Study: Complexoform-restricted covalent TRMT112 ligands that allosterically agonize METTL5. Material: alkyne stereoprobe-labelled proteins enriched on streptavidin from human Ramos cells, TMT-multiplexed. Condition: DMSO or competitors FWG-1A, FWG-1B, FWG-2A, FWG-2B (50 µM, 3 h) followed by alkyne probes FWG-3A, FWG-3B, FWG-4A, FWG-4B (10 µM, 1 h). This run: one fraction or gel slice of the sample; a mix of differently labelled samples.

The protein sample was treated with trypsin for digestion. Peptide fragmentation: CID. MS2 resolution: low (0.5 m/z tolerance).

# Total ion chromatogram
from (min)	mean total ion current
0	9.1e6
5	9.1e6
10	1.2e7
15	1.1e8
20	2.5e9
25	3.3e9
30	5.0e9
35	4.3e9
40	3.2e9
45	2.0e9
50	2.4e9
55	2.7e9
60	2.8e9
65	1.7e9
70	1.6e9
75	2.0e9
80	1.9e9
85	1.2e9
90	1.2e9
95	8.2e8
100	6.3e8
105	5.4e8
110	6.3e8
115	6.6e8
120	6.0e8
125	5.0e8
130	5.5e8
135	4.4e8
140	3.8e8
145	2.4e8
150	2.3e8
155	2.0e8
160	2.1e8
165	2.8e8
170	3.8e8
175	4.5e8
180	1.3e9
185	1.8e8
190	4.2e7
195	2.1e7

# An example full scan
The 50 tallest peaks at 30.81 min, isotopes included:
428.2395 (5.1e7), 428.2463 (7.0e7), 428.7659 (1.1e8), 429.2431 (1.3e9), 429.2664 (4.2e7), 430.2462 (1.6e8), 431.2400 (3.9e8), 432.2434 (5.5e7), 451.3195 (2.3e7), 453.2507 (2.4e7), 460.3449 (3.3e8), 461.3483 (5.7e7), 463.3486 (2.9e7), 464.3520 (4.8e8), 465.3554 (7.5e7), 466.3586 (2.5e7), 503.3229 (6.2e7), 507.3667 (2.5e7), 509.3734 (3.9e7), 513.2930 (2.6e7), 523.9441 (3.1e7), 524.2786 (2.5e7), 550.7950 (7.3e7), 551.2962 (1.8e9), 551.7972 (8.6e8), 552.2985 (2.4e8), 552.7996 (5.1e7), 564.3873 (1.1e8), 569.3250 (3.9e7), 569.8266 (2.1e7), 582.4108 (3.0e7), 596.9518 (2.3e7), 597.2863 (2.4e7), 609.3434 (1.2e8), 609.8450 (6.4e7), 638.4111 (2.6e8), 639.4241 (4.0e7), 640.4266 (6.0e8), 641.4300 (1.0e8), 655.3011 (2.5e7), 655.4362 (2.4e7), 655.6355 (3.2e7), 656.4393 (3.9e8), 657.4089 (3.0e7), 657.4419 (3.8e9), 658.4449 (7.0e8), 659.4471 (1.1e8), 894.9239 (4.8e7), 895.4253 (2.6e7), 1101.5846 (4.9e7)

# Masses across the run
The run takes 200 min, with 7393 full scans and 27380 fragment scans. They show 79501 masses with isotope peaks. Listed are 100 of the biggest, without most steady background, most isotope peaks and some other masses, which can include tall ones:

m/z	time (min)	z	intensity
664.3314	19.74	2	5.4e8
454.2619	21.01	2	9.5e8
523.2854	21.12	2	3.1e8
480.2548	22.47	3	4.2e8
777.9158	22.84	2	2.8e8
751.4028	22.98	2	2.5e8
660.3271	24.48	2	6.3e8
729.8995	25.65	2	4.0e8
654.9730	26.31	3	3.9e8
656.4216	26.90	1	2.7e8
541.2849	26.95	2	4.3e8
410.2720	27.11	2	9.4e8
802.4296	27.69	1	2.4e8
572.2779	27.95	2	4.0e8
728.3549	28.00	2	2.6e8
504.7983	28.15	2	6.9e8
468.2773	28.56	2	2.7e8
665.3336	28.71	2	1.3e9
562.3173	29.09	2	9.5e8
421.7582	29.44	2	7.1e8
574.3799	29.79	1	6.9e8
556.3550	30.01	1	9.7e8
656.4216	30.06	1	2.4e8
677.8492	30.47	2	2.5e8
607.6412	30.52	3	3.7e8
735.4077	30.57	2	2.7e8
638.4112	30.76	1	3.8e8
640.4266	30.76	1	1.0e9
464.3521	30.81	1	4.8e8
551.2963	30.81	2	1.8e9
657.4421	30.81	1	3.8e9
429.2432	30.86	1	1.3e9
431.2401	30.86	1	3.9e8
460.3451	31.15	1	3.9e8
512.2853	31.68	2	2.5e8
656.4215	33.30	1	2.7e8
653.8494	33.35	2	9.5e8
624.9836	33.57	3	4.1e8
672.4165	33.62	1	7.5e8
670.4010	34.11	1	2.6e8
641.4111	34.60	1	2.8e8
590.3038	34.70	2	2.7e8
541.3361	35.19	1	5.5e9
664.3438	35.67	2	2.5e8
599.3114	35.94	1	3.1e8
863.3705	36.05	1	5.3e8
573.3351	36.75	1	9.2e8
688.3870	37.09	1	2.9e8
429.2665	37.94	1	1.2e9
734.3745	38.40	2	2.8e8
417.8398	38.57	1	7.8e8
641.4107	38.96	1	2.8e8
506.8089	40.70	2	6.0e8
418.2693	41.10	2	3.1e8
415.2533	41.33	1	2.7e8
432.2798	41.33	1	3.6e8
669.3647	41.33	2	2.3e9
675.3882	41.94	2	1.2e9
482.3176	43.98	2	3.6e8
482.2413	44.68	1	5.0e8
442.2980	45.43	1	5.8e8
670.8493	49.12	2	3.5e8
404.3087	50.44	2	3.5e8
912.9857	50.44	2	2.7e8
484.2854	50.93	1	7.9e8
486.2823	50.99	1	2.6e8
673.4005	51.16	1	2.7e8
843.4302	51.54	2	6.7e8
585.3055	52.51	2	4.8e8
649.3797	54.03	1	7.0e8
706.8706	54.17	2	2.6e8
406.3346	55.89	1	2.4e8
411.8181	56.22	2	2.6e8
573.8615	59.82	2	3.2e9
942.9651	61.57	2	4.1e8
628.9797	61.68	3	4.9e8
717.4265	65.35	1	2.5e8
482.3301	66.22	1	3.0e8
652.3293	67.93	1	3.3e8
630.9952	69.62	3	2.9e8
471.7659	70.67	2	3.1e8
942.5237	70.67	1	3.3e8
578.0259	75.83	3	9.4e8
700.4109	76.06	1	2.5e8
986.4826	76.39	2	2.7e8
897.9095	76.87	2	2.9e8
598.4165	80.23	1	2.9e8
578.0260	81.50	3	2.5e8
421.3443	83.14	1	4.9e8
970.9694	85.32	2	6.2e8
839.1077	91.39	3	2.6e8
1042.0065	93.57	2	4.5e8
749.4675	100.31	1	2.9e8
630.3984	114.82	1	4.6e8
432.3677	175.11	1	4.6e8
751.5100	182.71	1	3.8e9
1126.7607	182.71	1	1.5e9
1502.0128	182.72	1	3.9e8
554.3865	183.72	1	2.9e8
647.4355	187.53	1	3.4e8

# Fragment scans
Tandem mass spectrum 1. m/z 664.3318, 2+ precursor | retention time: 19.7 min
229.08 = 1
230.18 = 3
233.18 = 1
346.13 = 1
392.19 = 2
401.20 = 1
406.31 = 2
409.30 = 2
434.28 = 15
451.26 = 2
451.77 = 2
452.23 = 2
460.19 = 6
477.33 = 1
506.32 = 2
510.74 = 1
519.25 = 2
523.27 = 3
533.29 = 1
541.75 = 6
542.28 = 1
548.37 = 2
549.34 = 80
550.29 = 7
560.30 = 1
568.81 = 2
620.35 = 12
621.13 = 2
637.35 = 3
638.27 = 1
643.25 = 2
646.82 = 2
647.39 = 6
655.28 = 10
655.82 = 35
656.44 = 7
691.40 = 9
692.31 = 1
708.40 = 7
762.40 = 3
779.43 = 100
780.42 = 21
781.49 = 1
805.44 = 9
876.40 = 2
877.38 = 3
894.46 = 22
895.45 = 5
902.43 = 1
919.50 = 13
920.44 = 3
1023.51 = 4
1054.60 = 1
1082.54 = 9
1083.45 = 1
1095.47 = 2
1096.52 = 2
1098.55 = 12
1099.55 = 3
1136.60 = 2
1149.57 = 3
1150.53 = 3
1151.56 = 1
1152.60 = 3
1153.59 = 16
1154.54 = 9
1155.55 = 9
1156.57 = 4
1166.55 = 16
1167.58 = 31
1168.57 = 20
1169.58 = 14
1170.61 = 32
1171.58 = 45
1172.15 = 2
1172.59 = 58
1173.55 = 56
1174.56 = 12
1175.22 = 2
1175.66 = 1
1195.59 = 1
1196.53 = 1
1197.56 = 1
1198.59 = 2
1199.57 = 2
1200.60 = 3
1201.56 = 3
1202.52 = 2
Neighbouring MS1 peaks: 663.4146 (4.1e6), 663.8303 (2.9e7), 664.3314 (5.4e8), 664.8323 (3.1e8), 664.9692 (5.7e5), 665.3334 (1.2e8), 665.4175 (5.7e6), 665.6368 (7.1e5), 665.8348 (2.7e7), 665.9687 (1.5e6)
Proposed sequence: (+304.21)-EDAANNYAR (confidence 0.99)
Annotation: 409.30 (y3), 523.27 (y4), 637.35 (y5), 708.40 (y6), 779.43 (y7), 894.46 (y8), 434.28 (b1), 549.34 (b2), 620.35 (b3), 691.40 (b4), 805.44 (b5), 919.50 (b6), 1082.54 (b7), 1153.59 (b8), 506.32 (y4-NH3), 762.40 (y7-NH3), 877.38 (y8-NH3), 1136.60 (b8-NH3), 406.31 (a1), 655.82 (precursor-H2O^2), 550.29 (b2 isotope), 638.27 (y5 isotope), 692.31 (b4 isotope), 780.42 (y7 isotope), 895.45 (y8 isotope), 920.44 (b6 isotope), 1083.45 (b7 isotope), 1154.54 (b8 isotope)

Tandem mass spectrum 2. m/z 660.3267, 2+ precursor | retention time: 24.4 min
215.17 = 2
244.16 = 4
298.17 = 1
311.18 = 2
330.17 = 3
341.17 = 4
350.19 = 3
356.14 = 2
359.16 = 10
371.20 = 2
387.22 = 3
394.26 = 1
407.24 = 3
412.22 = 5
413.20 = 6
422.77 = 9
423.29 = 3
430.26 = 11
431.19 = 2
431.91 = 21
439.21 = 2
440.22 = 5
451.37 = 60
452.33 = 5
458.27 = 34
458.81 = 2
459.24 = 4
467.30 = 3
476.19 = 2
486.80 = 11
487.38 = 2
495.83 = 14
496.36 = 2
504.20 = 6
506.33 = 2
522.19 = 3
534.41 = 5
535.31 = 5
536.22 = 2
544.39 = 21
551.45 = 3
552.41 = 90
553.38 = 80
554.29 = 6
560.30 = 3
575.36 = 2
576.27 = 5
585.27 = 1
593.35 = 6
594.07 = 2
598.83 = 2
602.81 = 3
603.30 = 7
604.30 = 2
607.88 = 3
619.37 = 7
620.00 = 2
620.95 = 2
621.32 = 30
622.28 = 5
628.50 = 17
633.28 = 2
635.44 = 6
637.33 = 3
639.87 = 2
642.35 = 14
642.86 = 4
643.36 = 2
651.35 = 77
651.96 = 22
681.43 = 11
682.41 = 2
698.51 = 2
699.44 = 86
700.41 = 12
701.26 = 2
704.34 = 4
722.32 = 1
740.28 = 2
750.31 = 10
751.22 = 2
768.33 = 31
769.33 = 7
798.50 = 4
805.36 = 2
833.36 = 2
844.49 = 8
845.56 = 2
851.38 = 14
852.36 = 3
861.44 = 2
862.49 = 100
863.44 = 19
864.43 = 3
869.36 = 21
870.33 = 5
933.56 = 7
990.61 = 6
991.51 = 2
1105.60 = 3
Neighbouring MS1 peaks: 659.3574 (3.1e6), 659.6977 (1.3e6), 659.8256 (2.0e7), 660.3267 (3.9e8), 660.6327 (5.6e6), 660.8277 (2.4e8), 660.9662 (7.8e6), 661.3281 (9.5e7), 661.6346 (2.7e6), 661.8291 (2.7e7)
Proposed sequence: DVDGAYM(+15.99)TK(+304.21) (confidence 0.99)
Annotation: 451.37 (y1), 552.41 (y2), 699.44 (y3), 862.49 (y4), 431.91 (y4^2), 933.56 (y5), 467.30 (y5^2), 990.61 (y6), 495.83 (y6^2), 1105.60 (y7), 602.81 (y8^2), 215.17 (b2), 330.17 (b3), 387.22 (b4), 458.27 (b5), 621.32 (b6), 768.33 (b7), 869.36 (b8), 534.41 (y2-H2O), 681.43 (y3-H2O), 844.49 (y4-H2O), 422.77 (y4-H2O^2), 486.80 (y6-H2O^2), 544.39 (y7-H2O^2), 440.22 (b5-H2O), 603.30 (b6-H2O), 750.31 (b7-H2O), 851.38 (b8-H2O), 359.16 (a4), 430.26 (a5), 593.35 (a6), 651.35 (precursor-H2O^2), 452.33 (y1 isotope), 604.30 (b6-H2O isotope), 622.28 (b6 isotope), 700.41 (y3 isotope), 751.22 (b7-H2O isotope), 769.33 (b7 isotope), 852.36 (b8-H2O isotope), 863.44 (y4 isotope), 870.33 (b8 isotope), 991.51 (y6 isotope)

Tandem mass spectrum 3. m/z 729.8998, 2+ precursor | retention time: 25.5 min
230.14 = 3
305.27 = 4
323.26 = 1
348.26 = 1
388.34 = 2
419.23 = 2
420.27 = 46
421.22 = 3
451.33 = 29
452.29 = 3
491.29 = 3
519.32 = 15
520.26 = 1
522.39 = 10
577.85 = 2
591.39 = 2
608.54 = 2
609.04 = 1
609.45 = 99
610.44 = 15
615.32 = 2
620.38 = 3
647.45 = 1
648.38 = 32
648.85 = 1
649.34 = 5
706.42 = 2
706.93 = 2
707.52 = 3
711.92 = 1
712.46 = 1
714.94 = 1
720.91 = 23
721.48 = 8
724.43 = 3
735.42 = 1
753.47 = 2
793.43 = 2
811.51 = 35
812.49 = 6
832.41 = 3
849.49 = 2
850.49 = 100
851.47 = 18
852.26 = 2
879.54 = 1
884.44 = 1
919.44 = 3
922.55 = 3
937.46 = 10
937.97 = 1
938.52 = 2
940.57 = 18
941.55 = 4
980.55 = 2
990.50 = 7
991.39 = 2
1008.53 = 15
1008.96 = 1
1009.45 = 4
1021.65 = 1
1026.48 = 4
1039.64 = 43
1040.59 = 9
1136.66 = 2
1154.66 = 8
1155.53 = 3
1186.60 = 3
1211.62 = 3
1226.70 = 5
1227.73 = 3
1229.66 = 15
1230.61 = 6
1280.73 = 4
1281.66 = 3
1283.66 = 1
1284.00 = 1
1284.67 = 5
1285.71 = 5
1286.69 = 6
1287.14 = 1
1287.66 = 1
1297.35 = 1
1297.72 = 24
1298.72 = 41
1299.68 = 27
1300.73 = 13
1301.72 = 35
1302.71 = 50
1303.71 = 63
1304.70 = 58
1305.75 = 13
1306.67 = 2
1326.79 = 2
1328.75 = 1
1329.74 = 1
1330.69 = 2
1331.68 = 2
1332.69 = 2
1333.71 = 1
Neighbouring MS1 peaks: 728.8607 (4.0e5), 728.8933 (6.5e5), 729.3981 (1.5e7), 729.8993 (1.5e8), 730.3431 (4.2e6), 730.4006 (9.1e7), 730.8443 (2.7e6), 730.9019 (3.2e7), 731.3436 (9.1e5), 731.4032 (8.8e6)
Proposed sequence: (+304.21)-DVESDSAK(+304.21) (confidence 0.99)
Annotation: 451.33 (y1), 522.39 (y2), 609.45 (y3), 724.43 (y4), 811.51 (y5), 940.57 (y6), 1039.64 (y7), 420.27 (b1), 519.32 (b2), 648.38 (b3), 850.49 (b5), 937.46 (b6), 1008.53 (b7), 706.42 (y4-H2O), 922.55 (y6-H2O), 832.41 (b5-H2O), 919.44 (b6-H2O), 990.50 (b7-H2O), 491.29 (a2), 620.38 (a3), 980.55 (a7), 720.91 (precursor-H2O^2), 421.22 (b1 isotope), 452.29 (y1 isotope), 520.26 (b2 isotope), 610.44 (y3 isotope), 812.49 (y5 isotope), 851.47 (b5 isotope), 941.55 (y6 isotope), 991.39 (b7-H2O isotope), 1040.59 (y7 isotope)

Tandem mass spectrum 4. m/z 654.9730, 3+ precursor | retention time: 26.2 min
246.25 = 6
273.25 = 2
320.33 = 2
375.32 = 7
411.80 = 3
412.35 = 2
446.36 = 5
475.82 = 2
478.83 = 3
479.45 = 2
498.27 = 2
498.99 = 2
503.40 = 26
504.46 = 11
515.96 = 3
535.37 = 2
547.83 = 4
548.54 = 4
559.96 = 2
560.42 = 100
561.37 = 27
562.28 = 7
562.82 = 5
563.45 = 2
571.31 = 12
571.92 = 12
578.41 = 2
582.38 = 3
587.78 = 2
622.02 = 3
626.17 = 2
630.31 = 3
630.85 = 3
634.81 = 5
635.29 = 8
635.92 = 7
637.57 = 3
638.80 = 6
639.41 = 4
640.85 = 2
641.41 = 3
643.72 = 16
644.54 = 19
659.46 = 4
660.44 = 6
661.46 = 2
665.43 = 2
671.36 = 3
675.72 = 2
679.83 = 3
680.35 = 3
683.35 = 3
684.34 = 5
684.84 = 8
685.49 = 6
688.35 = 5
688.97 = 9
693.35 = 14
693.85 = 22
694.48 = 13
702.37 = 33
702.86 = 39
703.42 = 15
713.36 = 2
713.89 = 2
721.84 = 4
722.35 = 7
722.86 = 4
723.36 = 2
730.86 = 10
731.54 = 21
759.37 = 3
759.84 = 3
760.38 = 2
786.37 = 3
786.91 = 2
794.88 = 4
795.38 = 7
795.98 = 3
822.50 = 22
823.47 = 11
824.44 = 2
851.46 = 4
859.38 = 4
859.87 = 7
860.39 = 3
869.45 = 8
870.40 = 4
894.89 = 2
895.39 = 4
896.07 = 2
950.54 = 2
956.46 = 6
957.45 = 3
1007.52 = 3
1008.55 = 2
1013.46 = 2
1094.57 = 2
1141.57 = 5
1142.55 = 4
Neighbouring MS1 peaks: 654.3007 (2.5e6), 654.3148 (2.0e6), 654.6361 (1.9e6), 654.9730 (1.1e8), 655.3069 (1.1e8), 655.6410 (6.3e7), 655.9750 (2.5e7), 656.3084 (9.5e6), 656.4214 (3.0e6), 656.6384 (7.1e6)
Proposed sequence: NAHSATTWSGQYVGGAEAR (confidence 0.99)
Annotation: 246.25 (y2), 375.32 (y3), 446.36 (y4), 503.40 (y5), 560.42 (y6), 659.46 (y7), 822.50 (y8), 950.54 (y9), 1007.52 (y10), 1094.57 (y11), 547.83 (y11^2), 582.38 (b6), 683.35 (b7), 869.45 (b8), 956.46 (b9), 478.83 (b9^2), 1141.57 (b11), 571.31 (b11^2), 702.37 (b13^2), 730.86 (b14^2), 665.43 (b7-H2O), 851.46 (b8-H2O), 693.35 (b13-H2O^2), 561.37 (y6 isotope), 823.47 (y8 isotope), 870.40 (b8 isotope), 957.45 (b9 isotope), 1008.55 (y10 isotope), 1142.55 (b11 isotope)

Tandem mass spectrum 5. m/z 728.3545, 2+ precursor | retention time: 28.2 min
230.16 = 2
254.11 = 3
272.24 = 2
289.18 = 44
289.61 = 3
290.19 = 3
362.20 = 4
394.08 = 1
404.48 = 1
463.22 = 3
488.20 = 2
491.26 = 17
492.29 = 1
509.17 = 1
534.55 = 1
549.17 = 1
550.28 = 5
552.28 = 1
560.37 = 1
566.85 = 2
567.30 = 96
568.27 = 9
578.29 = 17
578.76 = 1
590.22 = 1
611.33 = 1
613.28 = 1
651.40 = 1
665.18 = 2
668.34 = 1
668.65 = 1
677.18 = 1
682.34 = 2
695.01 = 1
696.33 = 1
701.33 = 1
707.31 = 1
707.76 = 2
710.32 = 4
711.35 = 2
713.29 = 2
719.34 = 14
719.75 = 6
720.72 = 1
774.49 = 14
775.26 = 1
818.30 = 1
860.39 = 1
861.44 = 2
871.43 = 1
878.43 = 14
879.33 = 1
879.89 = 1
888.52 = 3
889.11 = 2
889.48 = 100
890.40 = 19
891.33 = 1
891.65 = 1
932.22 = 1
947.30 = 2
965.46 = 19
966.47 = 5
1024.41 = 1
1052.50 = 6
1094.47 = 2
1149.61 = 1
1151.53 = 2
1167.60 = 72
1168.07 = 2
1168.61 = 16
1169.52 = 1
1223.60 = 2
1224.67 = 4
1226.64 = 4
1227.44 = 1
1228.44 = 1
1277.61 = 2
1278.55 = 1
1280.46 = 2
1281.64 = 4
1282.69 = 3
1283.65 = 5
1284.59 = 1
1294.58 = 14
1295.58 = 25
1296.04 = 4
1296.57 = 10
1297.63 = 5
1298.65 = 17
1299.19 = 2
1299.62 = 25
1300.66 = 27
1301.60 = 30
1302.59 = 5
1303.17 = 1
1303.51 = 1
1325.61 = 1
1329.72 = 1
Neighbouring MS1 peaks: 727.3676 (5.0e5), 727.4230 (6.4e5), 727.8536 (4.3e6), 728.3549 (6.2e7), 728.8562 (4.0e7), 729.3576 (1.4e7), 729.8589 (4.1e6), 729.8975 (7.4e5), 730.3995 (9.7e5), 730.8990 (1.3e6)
Proposed sequence: (+304.21)-GESPVDYDGGR (confidence 0.99)
Annotation: 289.18 (y3), 567.30 (y5), 878.43 (y8), 965.46 (y9), 1094.47 (y10), 362.20 (b1), 491.26 (b2), 578.29 (b3), 774.49 (b5), 889.48 (b6), 1052.50 (b7), 1167.60 (b8), 1224.67 (b9), 1281.64 (b10), 272.24 (y3-NH3), 463.22 (a2), 719.34 (precursor-H2O^2), 492.29 (b2 isotope), 568.27 (y5 isotope), 879.33 (y8 isotope), 890.40 (b6 isotope), 966.47 (y9 isotope), 1282.69 (b10 isotope)

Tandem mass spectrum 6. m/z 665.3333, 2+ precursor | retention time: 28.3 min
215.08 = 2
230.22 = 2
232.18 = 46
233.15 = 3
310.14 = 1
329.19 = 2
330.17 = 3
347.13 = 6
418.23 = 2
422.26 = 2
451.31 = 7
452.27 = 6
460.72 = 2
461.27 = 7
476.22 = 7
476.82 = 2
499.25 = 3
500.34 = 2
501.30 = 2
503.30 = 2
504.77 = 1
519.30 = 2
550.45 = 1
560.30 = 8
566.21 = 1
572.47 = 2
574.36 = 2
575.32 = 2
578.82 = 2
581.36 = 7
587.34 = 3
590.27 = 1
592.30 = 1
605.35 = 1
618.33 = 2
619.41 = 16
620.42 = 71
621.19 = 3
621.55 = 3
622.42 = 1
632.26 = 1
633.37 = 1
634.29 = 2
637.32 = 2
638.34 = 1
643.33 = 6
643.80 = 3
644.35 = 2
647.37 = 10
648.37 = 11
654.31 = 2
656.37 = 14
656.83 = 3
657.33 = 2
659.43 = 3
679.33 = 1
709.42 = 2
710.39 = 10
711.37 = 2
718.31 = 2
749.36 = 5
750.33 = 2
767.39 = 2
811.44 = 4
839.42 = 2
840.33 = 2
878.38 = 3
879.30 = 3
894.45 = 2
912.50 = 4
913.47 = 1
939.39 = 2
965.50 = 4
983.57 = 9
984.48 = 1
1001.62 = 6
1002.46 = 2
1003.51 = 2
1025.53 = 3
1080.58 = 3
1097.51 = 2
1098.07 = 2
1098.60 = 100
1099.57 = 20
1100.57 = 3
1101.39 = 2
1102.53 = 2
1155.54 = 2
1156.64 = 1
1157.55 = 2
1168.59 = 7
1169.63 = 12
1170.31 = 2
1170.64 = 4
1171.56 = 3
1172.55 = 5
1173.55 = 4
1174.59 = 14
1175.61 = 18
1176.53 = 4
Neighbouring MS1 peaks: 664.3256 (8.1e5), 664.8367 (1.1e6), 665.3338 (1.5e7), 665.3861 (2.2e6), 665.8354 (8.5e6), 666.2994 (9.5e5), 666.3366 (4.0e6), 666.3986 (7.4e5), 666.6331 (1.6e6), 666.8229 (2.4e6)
Proposed sequence: (+304.21)-FEETTADGR (confidence 0.99)
Annotation: 232.18 (y2), 347.13 (y3), 620.42 (y6), 749.36 (y7), 878.38 (y8), 452.27 (b1), 581.36 (b2), 710.39 (b3), 811.44 (b4), 912.50 (b5), 983.57 (b6), 1098.60 (b7), 1155.54 (b8), 330.17 (y3-NH3), 501.30 (y5-H2O), 894.45 (b5-H2O), 965.50 (b6-H2O), 1080.58 (b7-H2O), 656.37 (precursor-H2O^2), 711.37 (b3 isotope), 750.33 (y7 isotope), 913.47 (b5 isotope), 984.48 (b6 isotope), 1099.57 (b7 isotope), 1156.64 (b8 isotope)

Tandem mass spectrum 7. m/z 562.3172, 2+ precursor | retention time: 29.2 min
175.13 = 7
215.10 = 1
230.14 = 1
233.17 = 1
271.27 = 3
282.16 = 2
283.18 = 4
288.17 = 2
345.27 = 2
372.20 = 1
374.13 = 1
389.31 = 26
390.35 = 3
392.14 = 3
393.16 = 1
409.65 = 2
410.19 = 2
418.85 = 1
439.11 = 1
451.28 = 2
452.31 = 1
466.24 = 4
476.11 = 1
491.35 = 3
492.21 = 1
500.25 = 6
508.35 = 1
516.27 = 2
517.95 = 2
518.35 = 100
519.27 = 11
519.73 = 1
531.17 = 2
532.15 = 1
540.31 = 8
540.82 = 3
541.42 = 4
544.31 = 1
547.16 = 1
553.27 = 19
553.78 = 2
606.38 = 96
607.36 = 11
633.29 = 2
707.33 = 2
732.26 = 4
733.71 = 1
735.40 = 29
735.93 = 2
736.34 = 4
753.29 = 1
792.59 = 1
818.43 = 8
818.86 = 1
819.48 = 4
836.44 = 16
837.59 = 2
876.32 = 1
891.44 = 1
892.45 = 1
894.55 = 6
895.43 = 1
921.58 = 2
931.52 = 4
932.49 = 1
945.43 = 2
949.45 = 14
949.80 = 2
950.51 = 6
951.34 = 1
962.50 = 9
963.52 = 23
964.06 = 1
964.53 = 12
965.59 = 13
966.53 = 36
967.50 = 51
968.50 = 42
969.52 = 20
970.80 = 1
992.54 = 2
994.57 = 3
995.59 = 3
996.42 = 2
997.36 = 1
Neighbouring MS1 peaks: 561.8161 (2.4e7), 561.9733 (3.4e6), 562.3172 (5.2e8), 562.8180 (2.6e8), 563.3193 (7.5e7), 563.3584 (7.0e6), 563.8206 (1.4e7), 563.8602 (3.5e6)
Proposed sequence: (+304.21)-SVDETLR (confidence 0.99)
Annotation: 175.13 (y1), 389.31 (y3), 518.35 (y4), 633.29 (y5), 732.26 (y6), 392.14 (b1), 491.35 (b2), 606.38 (b3), 735.40 (b4), 836.44 (b5), 949.45 (b6), 271.27 (y2-NH3), 500.25 (y4-H2O), 818.43 (b5-H2O), 931.52 (b6-H2O), 553.27 (precursor-H2O^2), 390.35 (y3 isotope), 492.21 (b2 isotope), 519.27 (y4 isotope), 607.36 (b3 isotope), 837.59 (b5 isotope), 932.49 (b6-H2O isotope)

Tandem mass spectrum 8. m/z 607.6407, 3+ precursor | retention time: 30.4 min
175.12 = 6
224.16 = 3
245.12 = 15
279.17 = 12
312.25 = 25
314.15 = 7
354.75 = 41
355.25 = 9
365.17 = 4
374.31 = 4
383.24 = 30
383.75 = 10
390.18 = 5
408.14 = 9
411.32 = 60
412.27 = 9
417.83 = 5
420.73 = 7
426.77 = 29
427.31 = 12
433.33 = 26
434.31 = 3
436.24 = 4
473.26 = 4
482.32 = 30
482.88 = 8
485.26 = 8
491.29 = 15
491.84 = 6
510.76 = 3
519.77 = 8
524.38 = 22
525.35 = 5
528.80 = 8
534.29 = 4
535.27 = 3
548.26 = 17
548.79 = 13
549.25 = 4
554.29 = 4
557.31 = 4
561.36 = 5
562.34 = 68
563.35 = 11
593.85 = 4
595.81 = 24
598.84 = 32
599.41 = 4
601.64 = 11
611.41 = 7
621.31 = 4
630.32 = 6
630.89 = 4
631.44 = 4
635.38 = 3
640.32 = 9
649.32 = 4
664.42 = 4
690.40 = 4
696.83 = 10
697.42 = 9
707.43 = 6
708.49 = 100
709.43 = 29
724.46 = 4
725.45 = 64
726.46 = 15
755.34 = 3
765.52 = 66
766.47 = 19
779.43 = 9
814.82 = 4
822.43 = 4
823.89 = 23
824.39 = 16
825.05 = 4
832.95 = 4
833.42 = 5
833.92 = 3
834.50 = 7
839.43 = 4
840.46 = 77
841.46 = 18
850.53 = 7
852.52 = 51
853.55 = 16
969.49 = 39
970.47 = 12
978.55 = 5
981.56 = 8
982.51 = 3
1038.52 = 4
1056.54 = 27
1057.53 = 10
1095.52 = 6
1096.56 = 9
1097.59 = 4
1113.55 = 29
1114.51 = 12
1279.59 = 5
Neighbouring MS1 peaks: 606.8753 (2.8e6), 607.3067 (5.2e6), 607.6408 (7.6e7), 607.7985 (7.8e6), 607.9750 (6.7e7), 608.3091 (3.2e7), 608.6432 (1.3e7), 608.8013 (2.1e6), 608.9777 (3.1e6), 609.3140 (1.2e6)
Proposed sequence: (+304.21)-QEYDESGPSIVHR (confidence 0.99)
Annotation: 175.12 (y1), 312.25 (y2), 411.32 (y3), 524.38 (y4), 611.41 (y5), 708.49 (y6), 354.75 (y6^2), 765.52 (y7), 383.24 (y7^2), 852.52 (y8), 426.77 (y8^2), 981.56 (y9), 491.29 (y9^2), 1096.56 (y10), 630.32 (y11^2), 433.33 (b1), 562.34 (b2), 725.45 (b3), 840.46 (b4), 969.49 (b5), 485.26 (b5^2), 1056.54 (b6), 528.80 (b6^2), 1113.55 (b7), 557.31 (b7^2), 649.32 (b9^2), 823.89 (b12^2), 834.50 (y8-H2O), 482.32 (y9-H2O^2), 707.43 (b3-H2O), 822.43 (b4-H2O), 1038.52 (b6-H2O), 1095.52 (b7-H2O), 548.26 (b7-H2O^2), 1279.59 (b9-H2O), 640.32 (b9-H2O^2), 534.29 (a2), 697.42 (a3), 601.64 (precursor-H2O^3), 412.27 (y3 isotope), 434.31 (b1 isotope), 525.35 (y4 isotope), 563.35 (b2 isotope), 709.43 (y6 isotope), 726.46 (b3 isotope), 766.47 (y7 isotope), 841.46 (b4 isotope), 853.55 (y8 isotope), 970.47 (b5 isotope), 982.51 (y9 isotope), 1057.53 (b6 isotope), 1097.59 (y10 isotope), 1114.51 (b7 isotope)

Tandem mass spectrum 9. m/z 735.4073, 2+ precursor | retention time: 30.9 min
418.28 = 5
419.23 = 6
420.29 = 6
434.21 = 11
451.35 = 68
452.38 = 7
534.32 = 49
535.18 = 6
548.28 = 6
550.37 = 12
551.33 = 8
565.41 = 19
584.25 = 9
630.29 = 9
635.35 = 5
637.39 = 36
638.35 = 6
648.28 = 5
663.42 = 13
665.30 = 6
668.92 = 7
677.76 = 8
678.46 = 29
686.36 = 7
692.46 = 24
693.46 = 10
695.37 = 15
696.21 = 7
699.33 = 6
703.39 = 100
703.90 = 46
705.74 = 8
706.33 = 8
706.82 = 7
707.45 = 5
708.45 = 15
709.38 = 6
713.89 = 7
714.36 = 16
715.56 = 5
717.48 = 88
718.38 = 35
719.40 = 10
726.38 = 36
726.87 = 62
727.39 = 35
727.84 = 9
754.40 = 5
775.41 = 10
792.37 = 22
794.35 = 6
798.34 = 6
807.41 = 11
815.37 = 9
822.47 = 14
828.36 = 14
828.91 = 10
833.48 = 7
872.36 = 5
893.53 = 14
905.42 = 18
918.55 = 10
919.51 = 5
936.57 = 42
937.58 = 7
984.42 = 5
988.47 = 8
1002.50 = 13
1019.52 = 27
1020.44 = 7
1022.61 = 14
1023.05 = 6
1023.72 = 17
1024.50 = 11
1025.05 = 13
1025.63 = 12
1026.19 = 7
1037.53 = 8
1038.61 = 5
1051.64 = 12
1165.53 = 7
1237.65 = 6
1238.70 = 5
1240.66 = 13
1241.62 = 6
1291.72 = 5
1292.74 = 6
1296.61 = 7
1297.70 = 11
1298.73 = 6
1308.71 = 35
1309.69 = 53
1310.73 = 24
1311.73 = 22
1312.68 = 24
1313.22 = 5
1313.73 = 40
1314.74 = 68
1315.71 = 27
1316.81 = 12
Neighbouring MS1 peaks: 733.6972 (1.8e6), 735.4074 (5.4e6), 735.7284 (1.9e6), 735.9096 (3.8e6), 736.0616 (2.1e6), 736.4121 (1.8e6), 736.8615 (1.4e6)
Proposed sequence: (+304.21)-NDEELNK(+304.21) (confidence 0.99)
Annotation: 451.35 (y1), 565.41 (y2), 678.46 (y3), 807.41 (y4), 936.57 (y5), 1051.64 (y6), 419.23 (b1), 534.32 (b2), 663.42 (b3), 792.37 (b4), 905.42 (b5), 1019.52 (b6), 548.28 (y2-NH3), 918.55 (y5-H2O), 775.41 (b4-NH3), 1002.50 (b6-NH3), 635.35 (a3), 726.38 (precursor-H2O^2), 452.38 (y1 isotope), 535.18 (b2 isotope), 937.58 (y5 isotope), 1020.44 (b6 isotope)

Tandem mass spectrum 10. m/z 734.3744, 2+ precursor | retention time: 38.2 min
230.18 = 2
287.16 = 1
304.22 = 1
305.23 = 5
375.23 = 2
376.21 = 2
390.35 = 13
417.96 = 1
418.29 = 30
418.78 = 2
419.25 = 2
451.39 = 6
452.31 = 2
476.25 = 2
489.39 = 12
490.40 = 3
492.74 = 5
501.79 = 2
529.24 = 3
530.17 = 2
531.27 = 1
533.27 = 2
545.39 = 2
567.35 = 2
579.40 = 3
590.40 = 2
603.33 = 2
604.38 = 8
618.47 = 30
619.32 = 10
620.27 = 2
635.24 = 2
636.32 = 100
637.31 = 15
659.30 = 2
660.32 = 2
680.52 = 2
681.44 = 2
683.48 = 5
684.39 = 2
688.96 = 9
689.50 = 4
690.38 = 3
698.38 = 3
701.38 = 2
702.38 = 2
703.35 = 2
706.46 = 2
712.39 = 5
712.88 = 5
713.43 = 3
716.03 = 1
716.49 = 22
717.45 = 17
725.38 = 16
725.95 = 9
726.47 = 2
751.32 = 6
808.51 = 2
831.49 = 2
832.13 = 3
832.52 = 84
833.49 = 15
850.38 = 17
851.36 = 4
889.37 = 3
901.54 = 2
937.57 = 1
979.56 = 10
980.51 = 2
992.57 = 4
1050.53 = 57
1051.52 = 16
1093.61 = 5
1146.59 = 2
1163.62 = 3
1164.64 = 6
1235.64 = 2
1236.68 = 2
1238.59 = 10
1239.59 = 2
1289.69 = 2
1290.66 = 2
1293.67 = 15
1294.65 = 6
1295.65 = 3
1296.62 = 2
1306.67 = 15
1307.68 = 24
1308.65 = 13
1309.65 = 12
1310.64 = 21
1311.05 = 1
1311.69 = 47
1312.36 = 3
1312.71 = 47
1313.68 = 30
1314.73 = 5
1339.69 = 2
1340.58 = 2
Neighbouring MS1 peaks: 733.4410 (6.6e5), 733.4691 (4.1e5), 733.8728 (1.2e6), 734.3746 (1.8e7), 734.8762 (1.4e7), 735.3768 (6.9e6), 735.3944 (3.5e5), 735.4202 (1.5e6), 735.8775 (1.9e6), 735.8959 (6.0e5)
Proposed sequence: (+304.21)-IAEVDC(+57.02)TAER (confidence 0.99)
Annotation: 304.22 (y2), 375.23 (y3), 476.25 (y4), 636.32 (y5), 751.32 (y6), 850.38 (y7), 979.56 (y8), 1050.53 (y9), 418.29 (b1), 489.39 (b2), 618.47 (b3), 717.45 (b4), 832.52 (b5), 992.57 (b6), 1093.61 (b7), 1164.64 (b8), 1293.67 (b9), 390.35 (a1), 590.40 (a3), 689.50 (a4), 725.38 (precursor-H2O^2), 637.31 (y5 isotope), 833.49 (b5 isotope), 851.36 (y7 isotope), 980.51 (y8 isotope), 1051.52 (y9 isotope), 1294.65 (b9 isotope)

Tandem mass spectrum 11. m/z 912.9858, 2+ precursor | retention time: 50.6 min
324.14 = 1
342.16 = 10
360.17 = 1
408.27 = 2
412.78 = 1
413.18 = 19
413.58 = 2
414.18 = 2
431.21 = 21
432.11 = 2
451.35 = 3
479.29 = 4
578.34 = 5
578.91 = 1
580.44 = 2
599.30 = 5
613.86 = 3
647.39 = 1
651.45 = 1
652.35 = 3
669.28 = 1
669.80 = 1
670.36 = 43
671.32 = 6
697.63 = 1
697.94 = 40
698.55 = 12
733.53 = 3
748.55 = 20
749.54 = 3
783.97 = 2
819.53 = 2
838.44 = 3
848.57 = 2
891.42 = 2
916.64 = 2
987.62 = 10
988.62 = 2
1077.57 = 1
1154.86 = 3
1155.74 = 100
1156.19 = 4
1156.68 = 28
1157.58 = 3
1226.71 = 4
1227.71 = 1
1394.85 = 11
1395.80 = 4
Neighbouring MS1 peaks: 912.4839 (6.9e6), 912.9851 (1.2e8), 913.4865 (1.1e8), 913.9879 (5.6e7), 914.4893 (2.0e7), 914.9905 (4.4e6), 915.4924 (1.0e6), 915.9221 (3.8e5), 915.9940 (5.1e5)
Proposed sequence: (+42.01)-SETAPAAPAAPAPAEK(+304.21) (confidence 0.99)
Annotation: 451.35 (y1), 580.44 (y2), 651.45 (y3), 748.55 (y4), 819.53 (y5), 916.64 (y6), 987.62 (y7), 1155.74 (y9), 578.34 (y9^2), 1226.71 (y10), 613.86 (y10^2), 1394.85 (y12), 697.94 (y12^2), 733.53 (y13^2), 360.17 (b3), 431.21 (b4), 599.30 (b6), 670.36 (b7), 838.44 (b9), 1077.57 (b12), 342.16 (b3-H2O), 413.18 (b4-H2O), 652.35 (b7-H2O), 891.42 (b10-H2O), 432.11 (b4 isotope), 671.32 (b7 isotope), 1395.80 (y12 isotope)

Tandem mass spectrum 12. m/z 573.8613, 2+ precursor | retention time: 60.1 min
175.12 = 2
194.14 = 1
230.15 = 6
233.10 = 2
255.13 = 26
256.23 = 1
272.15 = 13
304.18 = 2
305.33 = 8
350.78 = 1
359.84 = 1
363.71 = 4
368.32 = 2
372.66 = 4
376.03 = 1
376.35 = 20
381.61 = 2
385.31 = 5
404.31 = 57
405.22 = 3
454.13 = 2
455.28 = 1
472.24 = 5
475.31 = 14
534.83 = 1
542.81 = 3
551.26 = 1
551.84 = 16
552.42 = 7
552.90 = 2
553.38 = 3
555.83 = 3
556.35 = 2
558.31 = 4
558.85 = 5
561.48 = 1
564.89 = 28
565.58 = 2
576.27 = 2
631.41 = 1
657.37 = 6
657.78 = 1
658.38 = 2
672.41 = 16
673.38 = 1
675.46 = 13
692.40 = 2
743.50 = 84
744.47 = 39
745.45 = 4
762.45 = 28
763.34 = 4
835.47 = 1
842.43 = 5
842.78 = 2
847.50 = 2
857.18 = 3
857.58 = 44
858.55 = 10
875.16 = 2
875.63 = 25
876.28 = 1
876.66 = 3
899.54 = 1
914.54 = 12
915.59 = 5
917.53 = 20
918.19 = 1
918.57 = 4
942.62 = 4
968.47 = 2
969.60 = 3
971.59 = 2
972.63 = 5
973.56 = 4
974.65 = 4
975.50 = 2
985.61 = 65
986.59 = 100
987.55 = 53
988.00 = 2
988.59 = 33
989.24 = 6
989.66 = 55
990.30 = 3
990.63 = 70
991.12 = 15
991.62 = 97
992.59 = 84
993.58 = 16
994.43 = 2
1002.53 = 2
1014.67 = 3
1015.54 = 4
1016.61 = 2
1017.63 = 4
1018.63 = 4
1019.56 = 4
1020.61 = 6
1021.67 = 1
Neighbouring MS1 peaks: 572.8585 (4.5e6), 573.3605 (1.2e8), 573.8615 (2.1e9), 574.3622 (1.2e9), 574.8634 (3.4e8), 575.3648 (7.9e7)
Proposed sequence: (+304.21)-VATVSLPR (confidence 0.99)
Annotation: 175.12 (y1), 272.15 (y2), 385.31 (y3), 472.24 (y4), 672.41 (y6), 743.50 (y7), 404.31 (b1), 475.31 (b2), 675.46 (b4), 762.45 (b5), 875.63 (b6), 972.63 (b7), 255.13 (y2-NH3), 368.32 (y3-NH3), 558.31 (b3-H2O), 657.37 (b4-H2O), 857.58 (b6-H2O), 376.35 (a1), 564.89 (precursor-H2O^2), 405.22 (b1 isotope), 673.38 (y6 isotope), 744.47 (y7 isotope), 763.34 (b5 isotope), 858.55 (b6-H2O isotope), 973.56 (b7 isotope)

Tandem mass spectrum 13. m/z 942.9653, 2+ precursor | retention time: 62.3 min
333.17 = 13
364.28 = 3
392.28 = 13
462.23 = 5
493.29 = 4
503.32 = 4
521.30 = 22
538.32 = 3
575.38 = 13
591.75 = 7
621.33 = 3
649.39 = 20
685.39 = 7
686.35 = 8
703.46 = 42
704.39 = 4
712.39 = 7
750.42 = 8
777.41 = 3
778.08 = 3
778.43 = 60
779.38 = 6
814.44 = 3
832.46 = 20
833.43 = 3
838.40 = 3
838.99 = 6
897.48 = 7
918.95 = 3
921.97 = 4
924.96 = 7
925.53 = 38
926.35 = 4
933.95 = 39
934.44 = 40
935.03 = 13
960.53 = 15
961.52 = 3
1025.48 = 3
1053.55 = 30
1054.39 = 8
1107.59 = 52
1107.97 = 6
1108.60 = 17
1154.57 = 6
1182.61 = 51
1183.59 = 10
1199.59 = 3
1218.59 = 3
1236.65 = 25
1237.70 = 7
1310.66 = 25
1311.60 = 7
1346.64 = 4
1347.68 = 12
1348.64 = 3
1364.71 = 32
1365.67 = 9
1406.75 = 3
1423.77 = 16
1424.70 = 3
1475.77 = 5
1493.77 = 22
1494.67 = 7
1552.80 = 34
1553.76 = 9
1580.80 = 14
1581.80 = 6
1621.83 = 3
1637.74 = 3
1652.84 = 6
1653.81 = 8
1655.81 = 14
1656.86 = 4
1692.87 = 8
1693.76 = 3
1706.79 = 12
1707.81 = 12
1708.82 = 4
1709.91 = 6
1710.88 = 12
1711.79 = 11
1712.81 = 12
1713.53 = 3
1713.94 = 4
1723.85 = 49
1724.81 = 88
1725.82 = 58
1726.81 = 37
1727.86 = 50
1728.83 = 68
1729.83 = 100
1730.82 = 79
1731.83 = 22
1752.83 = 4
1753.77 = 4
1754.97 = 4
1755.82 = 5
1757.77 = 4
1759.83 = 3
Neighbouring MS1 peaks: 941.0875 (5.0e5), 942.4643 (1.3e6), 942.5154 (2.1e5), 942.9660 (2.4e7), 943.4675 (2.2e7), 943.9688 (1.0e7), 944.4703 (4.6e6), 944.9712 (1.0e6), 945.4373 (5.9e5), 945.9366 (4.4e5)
Proposed sequence: (+304.21)-SEQEFQEQLESAR (confidence 0.99)
Annotation: 333.17 (y3), 462.23 (y4), 575.38 (y5), 703.46 (y6), 832.46 (y7), 960.53 (y8), 1107.59 (y9), 1236.65 (y10), 1364.71 (y11), 1493.77 (y12), 392.28 (b1), 521.30 (b2), 649.39 (b3), 778.43 (b4), 925.53 (b5), 1053.55 (b6), 1182.61 (b7), 1310.66 (b8), 1423.77 (b9), 1552.80 (b10), 1710.88 (b12), 685.39 (y6-H2O), 686.35 (y6-NH3), 814.44 (y7-H2O), 1218.59 (y10-H2O), 1346.64 (y11-H2O), 1347.68 (y11-NH3), 1475.77 (y12-H2O), 503.32 (b2-H2O), 1406.75 (b9-NH3), 1621.83 (b11-H2O), 1692.87 (b12-H2O), 364.28 (a1), 493.29 (a2), 621.33 (a3), 750.42 (a4), 897.48 (a5), 1154.57 (a7), 934.44 (precursor-H2O^2), 704.39 (y6 isotope), 779.38 (b4 isotope), 833.43 (y7 isotope), 926.35 (b5 isotope), 961.52 (y8 isotope), 1054.39 (b6 isotope), 1183.59 (b7 isotope), 1237.70 (y10 isotope), 1311.60 (b8 isotope), 1348.64 (y11-NH3 isotope), 1365.67 (y11 isotope), 1424.70 (b9 isotope), 1494.67 (y12 isotope), 1553.76 (b10 isotope), 1711.79 (b12 isotope)

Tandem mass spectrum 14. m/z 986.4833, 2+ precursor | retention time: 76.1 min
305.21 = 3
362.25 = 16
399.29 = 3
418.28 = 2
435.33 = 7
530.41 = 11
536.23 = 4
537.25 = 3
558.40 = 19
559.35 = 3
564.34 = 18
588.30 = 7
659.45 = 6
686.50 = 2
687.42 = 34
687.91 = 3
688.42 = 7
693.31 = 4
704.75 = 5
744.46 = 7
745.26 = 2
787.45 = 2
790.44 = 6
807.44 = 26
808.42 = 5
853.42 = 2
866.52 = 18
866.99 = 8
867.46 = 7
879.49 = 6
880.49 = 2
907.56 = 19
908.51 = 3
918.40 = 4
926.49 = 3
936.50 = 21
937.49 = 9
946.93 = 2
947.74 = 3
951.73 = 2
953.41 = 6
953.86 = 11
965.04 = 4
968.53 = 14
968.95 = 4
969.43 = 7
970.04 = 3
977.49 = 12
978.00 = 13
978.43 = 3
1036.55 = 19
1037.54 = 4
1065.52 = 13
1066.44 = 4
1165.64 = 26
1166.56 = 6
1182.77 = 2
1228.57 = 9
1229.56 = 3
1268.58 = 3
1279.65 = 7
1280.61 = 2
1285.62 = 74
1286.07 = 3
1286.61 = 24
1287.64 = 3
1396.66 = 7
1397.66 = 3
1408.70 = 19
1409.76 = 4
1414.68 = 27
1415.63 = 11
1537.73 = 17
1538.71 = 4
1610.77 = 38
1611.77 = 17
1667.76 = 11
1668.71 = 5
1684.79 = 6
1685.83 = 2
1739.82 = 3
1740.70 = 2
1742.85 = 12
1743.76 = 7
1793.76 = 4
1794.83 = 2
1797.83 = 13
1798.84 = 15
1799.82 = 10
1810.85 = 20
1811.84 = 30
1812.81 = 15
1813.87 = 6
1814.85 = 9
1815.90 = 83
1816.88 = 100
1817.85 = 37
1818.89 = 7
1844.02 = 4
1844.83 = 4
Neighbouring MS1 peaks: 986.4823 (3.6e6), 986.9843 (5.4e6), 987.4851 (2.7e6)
Proposed sequence: (+304.21)-GPVEGYEENEEFLR (confidence 0.99)
Annotation: 435.33 (y3), 564.34 (y4), 693.31 (y5), 807.44 (y6), 936.50 (y7), 1065.52 (y8), 1228.57 (y9), 1285.62 (y10), 1414.68 (y11), 1610.77 (y13), 362.25 (b1), 558.40 (b3), 687.42 (b4), 744.46 (b5), 907.56 (b6), 1036.55 (b7), 1165.64 (b8), 1279.65 (b9), 1408.70 (b10), 1537.73 (b11), 1684.79 (b12), 1797.83 (b13), 418.28 (y3-NH3), 790.44 (y6-NH3), 918.40 (y7-H2O), 1268.58 (y10-NH3), 1396.66 (y11-H2O), 1667.76 (b12-NH3), 530.41 (a3), 659.45 (a4), 879.49 (a6), 977.49 (precursor-H2O^2), 559.35 (b3 isotope), 808.42 (y6 isotope), 908.51 (b6 isotope), 937.49 (y7 isotope), 1037.54 (b7 isotope), 1066.44 (y8 isotope), 1166.56 (b8 isotope), 1229.56 (y9 isotope), 1280.61 (b9 isotope), 1409.76 (b10 isotope), 1415.63 (y11 isotope), 1538.71 (b11 isotope), 1611.77 (y13 isotope), 1668.71 (b12-NH3 isotope), 1685.83 (b12 isotope), 1798.84 (b13 isotope)

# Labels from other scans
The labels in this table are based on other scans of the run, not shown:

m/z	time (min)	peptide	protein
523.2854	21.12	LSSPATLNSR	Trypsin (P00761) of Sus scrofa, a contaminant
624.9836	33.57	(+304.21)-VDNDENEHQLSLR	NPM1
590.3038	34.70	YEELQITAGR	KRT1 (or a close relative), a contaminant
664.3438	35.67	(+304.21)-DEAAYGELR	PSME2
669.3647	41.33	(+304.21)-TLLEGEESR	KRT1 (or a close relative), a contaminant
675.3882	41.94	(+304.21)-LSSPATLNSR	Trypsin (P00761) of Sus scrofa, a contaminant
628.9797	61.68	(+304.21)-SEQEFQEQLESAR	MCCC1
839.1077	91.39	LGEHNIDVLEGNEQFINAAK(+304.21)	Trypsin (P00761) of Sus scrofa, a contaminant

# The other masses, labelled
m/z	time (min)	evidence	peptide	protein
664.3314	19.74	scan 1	(+304.21)-EDAANNYAR	TUBA1B (or a close relative)
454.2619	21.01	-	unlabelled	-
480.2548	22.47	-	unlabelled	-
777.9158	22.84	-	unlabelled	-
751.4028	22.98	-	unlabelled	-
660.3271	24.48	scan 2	DVDGAYM(+15.99)TK(+304.21)	KRT1 (or a close relative), a contaminant
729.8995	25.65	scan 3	(+304.21)-DVESDSAK(+304.21)	P4HB
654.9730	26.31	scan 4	NAHSATTWSGQYVGGAEAR	Streptavidin (P22629) of Streptomyces avidinii, a contaminant
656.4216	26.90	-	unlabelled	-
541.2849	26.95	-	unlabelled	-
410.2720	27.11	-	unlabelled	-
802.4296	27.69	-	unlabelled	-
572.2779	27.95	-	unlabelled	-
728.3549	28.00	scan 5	(+304.21)-GESPVDYDGGR	PDIA6
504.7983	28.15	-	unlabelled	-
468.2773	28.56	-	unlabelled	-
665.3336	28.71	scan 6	(+304.21)-FEETTADGR	FABP5
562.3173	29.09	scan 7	(+304.21)-SVDETLR	PRDX1 (or a close relative)
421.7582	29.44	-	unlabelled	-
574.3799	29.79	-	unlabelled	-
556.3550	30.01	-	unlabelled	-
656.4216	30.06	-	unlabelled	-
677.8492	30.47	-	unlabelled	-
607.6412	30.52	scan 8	(+304.21)-QEYDESGPSIVHR	ACTG1 (or a close relative)
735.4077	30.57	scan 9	(+304.21)-NDEELNK(+304.21)	H2AC1 (or a close relative)
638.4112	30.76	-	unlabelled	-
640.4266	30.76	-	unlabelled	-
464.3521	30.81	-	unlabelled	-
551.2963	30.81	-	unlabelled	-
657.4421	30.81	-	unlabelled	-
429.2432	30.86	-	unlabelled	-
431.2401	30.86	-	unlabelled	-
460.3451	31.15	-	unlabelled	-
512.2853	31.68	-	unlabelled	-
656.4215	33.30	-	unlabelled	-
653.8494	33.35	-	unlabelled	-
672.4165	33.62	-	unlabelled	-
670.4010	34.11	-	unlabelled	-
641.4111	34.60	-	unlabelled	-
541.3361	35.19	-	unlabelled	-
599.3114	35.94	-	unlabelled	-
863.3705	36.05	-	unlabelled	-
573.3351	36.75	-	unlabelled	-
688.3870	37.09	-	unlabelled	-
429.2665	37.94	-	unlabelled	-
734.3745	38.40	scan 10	(+304.21)-IAEVDC(+57.02)TAER	TXNDC5
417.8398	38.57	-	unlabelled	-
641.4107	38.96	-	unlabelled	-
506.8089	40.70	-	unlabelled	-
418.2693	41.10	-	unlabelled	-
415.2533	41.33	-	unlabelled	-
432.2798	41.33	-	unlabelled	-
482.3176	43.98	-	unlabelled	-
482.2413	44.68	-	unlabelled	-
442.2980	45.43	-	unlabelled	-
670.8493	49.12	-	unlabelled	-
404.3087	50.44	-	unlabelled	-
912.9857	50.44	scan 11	(+42.01)-SETAPAAPAAPAPAEK(+304.21)	H1-4
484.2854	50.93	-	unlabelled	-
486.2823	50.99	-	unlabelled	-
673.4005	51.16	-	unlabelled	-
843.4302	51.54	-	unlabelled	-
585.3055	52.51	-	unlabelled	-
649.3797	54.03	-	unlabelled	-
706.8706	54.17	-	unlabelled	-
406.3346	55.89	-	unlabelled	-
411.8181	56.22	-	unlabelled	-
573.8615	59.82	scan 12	(+304.21)-VATVSLPR	Trypsin (P00761) of Sus scrofa, a contaminant
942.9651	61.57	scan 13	(+304.21)-SEQEFQEQLESAR	MCCC1
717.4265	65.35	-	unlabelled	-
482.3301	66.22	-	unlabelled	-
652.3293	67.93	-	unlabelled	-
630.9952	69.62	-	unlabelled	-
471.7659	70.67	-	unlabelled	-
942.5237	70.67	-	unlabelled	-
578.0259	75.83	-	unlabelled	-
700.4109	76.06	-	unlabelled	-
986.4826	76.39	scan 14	(+304.21)-GPVEGYEENEEFLR	TRMT112
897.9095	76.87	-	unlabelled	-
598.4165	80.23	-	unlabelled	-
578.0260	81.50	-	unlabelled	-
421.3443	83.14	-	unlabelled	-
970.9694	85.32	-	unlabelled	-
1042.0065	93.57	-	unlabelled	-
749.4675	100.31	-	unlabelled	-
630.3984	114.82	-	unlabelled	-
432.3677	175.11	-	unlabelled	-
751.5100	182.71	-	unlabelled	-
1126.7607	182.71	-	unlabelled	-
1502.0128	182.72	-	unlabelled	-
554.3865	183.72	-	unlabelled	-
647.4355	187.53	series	probably a PEG-type polymer or detergent, in a series 44.026 Da apart in neutral mass	-

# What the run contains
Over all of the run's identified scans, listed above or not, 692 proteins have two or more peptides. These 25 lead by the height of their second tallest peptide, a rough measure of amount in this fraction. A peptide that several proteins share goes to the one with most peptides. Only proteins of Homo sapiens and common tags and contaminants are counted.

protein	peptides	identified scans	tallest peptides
Trypsin (P00761, Sus scrofa), a common contaminant	14	123	3.2e9 1.2e9 2.6e8
Keratin, type II cytoskeletal 1 (KRT1, P04264), a common contaminant	25	90	2.3e9 6.3e8 2.7e8
Actin, cytoplasmic 2 (ACTG1, P63261)	12	54	6.0e8 3.7e8 1.2e7
Coronin-1A (CORO1A, P31146)	3	6	2.4e8 2.3e8 6.4e7
Acetyl-CoA carboxylase 1 (ACACA, Q13085)	37	91	2.2e8 2.0e8 1.8e8
Sarcoplasmic/endoplasmic reticulum calcium ATPase 2 (ATP2A2, P16615)	9	17	1.6e8 1.2e8 2.8e7
Tubulin beta chain (TUBB, P07437)	25	238	1.3e9 1.1e8 9.6e7
Streptavidin (P22629, Streptomyces avidinii), a common contaminant	11	63	3.9e8 1.0e8 7.1e7
Nucleophosmin (NPM1, P06748)	9	21	4.1e8 1.0e8 2.2e7
Far upstream element-binding protein 2 (KHSRP, Q92945)	10	16	1.4e8 9.0e7 1.5e7
Keratin, type II cytoskeletal 2 epidermal (KRT2, P35908), a common contaminant	20	43	1.4e8 8.6e7 7.5e7
Protein disulfide-isomerase (P4HB, P07237)	13	29	4.0e8 8.5e7 4.9e7
Keratin, type I cytoskeletal 16 (KRT16, P08779), a common contaminant	7	14	9.0e7 8.0e7 1.6e7
Plastin-2 (LCP1, P13796)	12	42	6.7e7 5.7e7 5.0e7
Keratin, type I cytoskeletal 10 (KRT10, P13645), a common contaminant	24	45	1.1e8 5.6e7 3.0e7
RNA-binding protein 4 (RBM4, Q9BWF3)	4	8	8.2e7 5.1e7 4.5e6
Methylcrotonoyl-CoA carboxylase subunit alpha, mitochondrial (MCCC1, Q96RQ3)	18	43	4.9e8 5.0e7 1.5e7
Thioredoxin-related transmembrane protein 1 (TMX1, Q9H3N1)	5	21	5.8e7 4.9e7 3.0e7
Heterogeneous nuclear ribonucleoprotein K (HNRNPK, P61978)	8	24	1.9e8 4.7e7 2.7e7
Elongation factor 2 (EEF2, P13639)	10	20	3.4e8 4.7e7 1.1e7
Large ribosomal subunit protein eL6 (RPL6, Q02878)	4	10	5.5e7 4.3e7 1.2e6
Insulin-like growth factor 2 mRNA-binding protein 3 (IGF2BP3, O00425)	4	7	4.9e7 4.1e7 8.4e6
Importin-5 (IPO5, O00410)	16	55	7.7e7 4.0e7 2.1e7
Multifunctional protein CAD (CAD, P27708)	10	25	8.0e7 4.0e7 2.5e7
Isoform 2 of Tropomyosin alpha-3 chain (TPM3, P06753-2)	6	8	9.7e7 4.0e7 1.2e7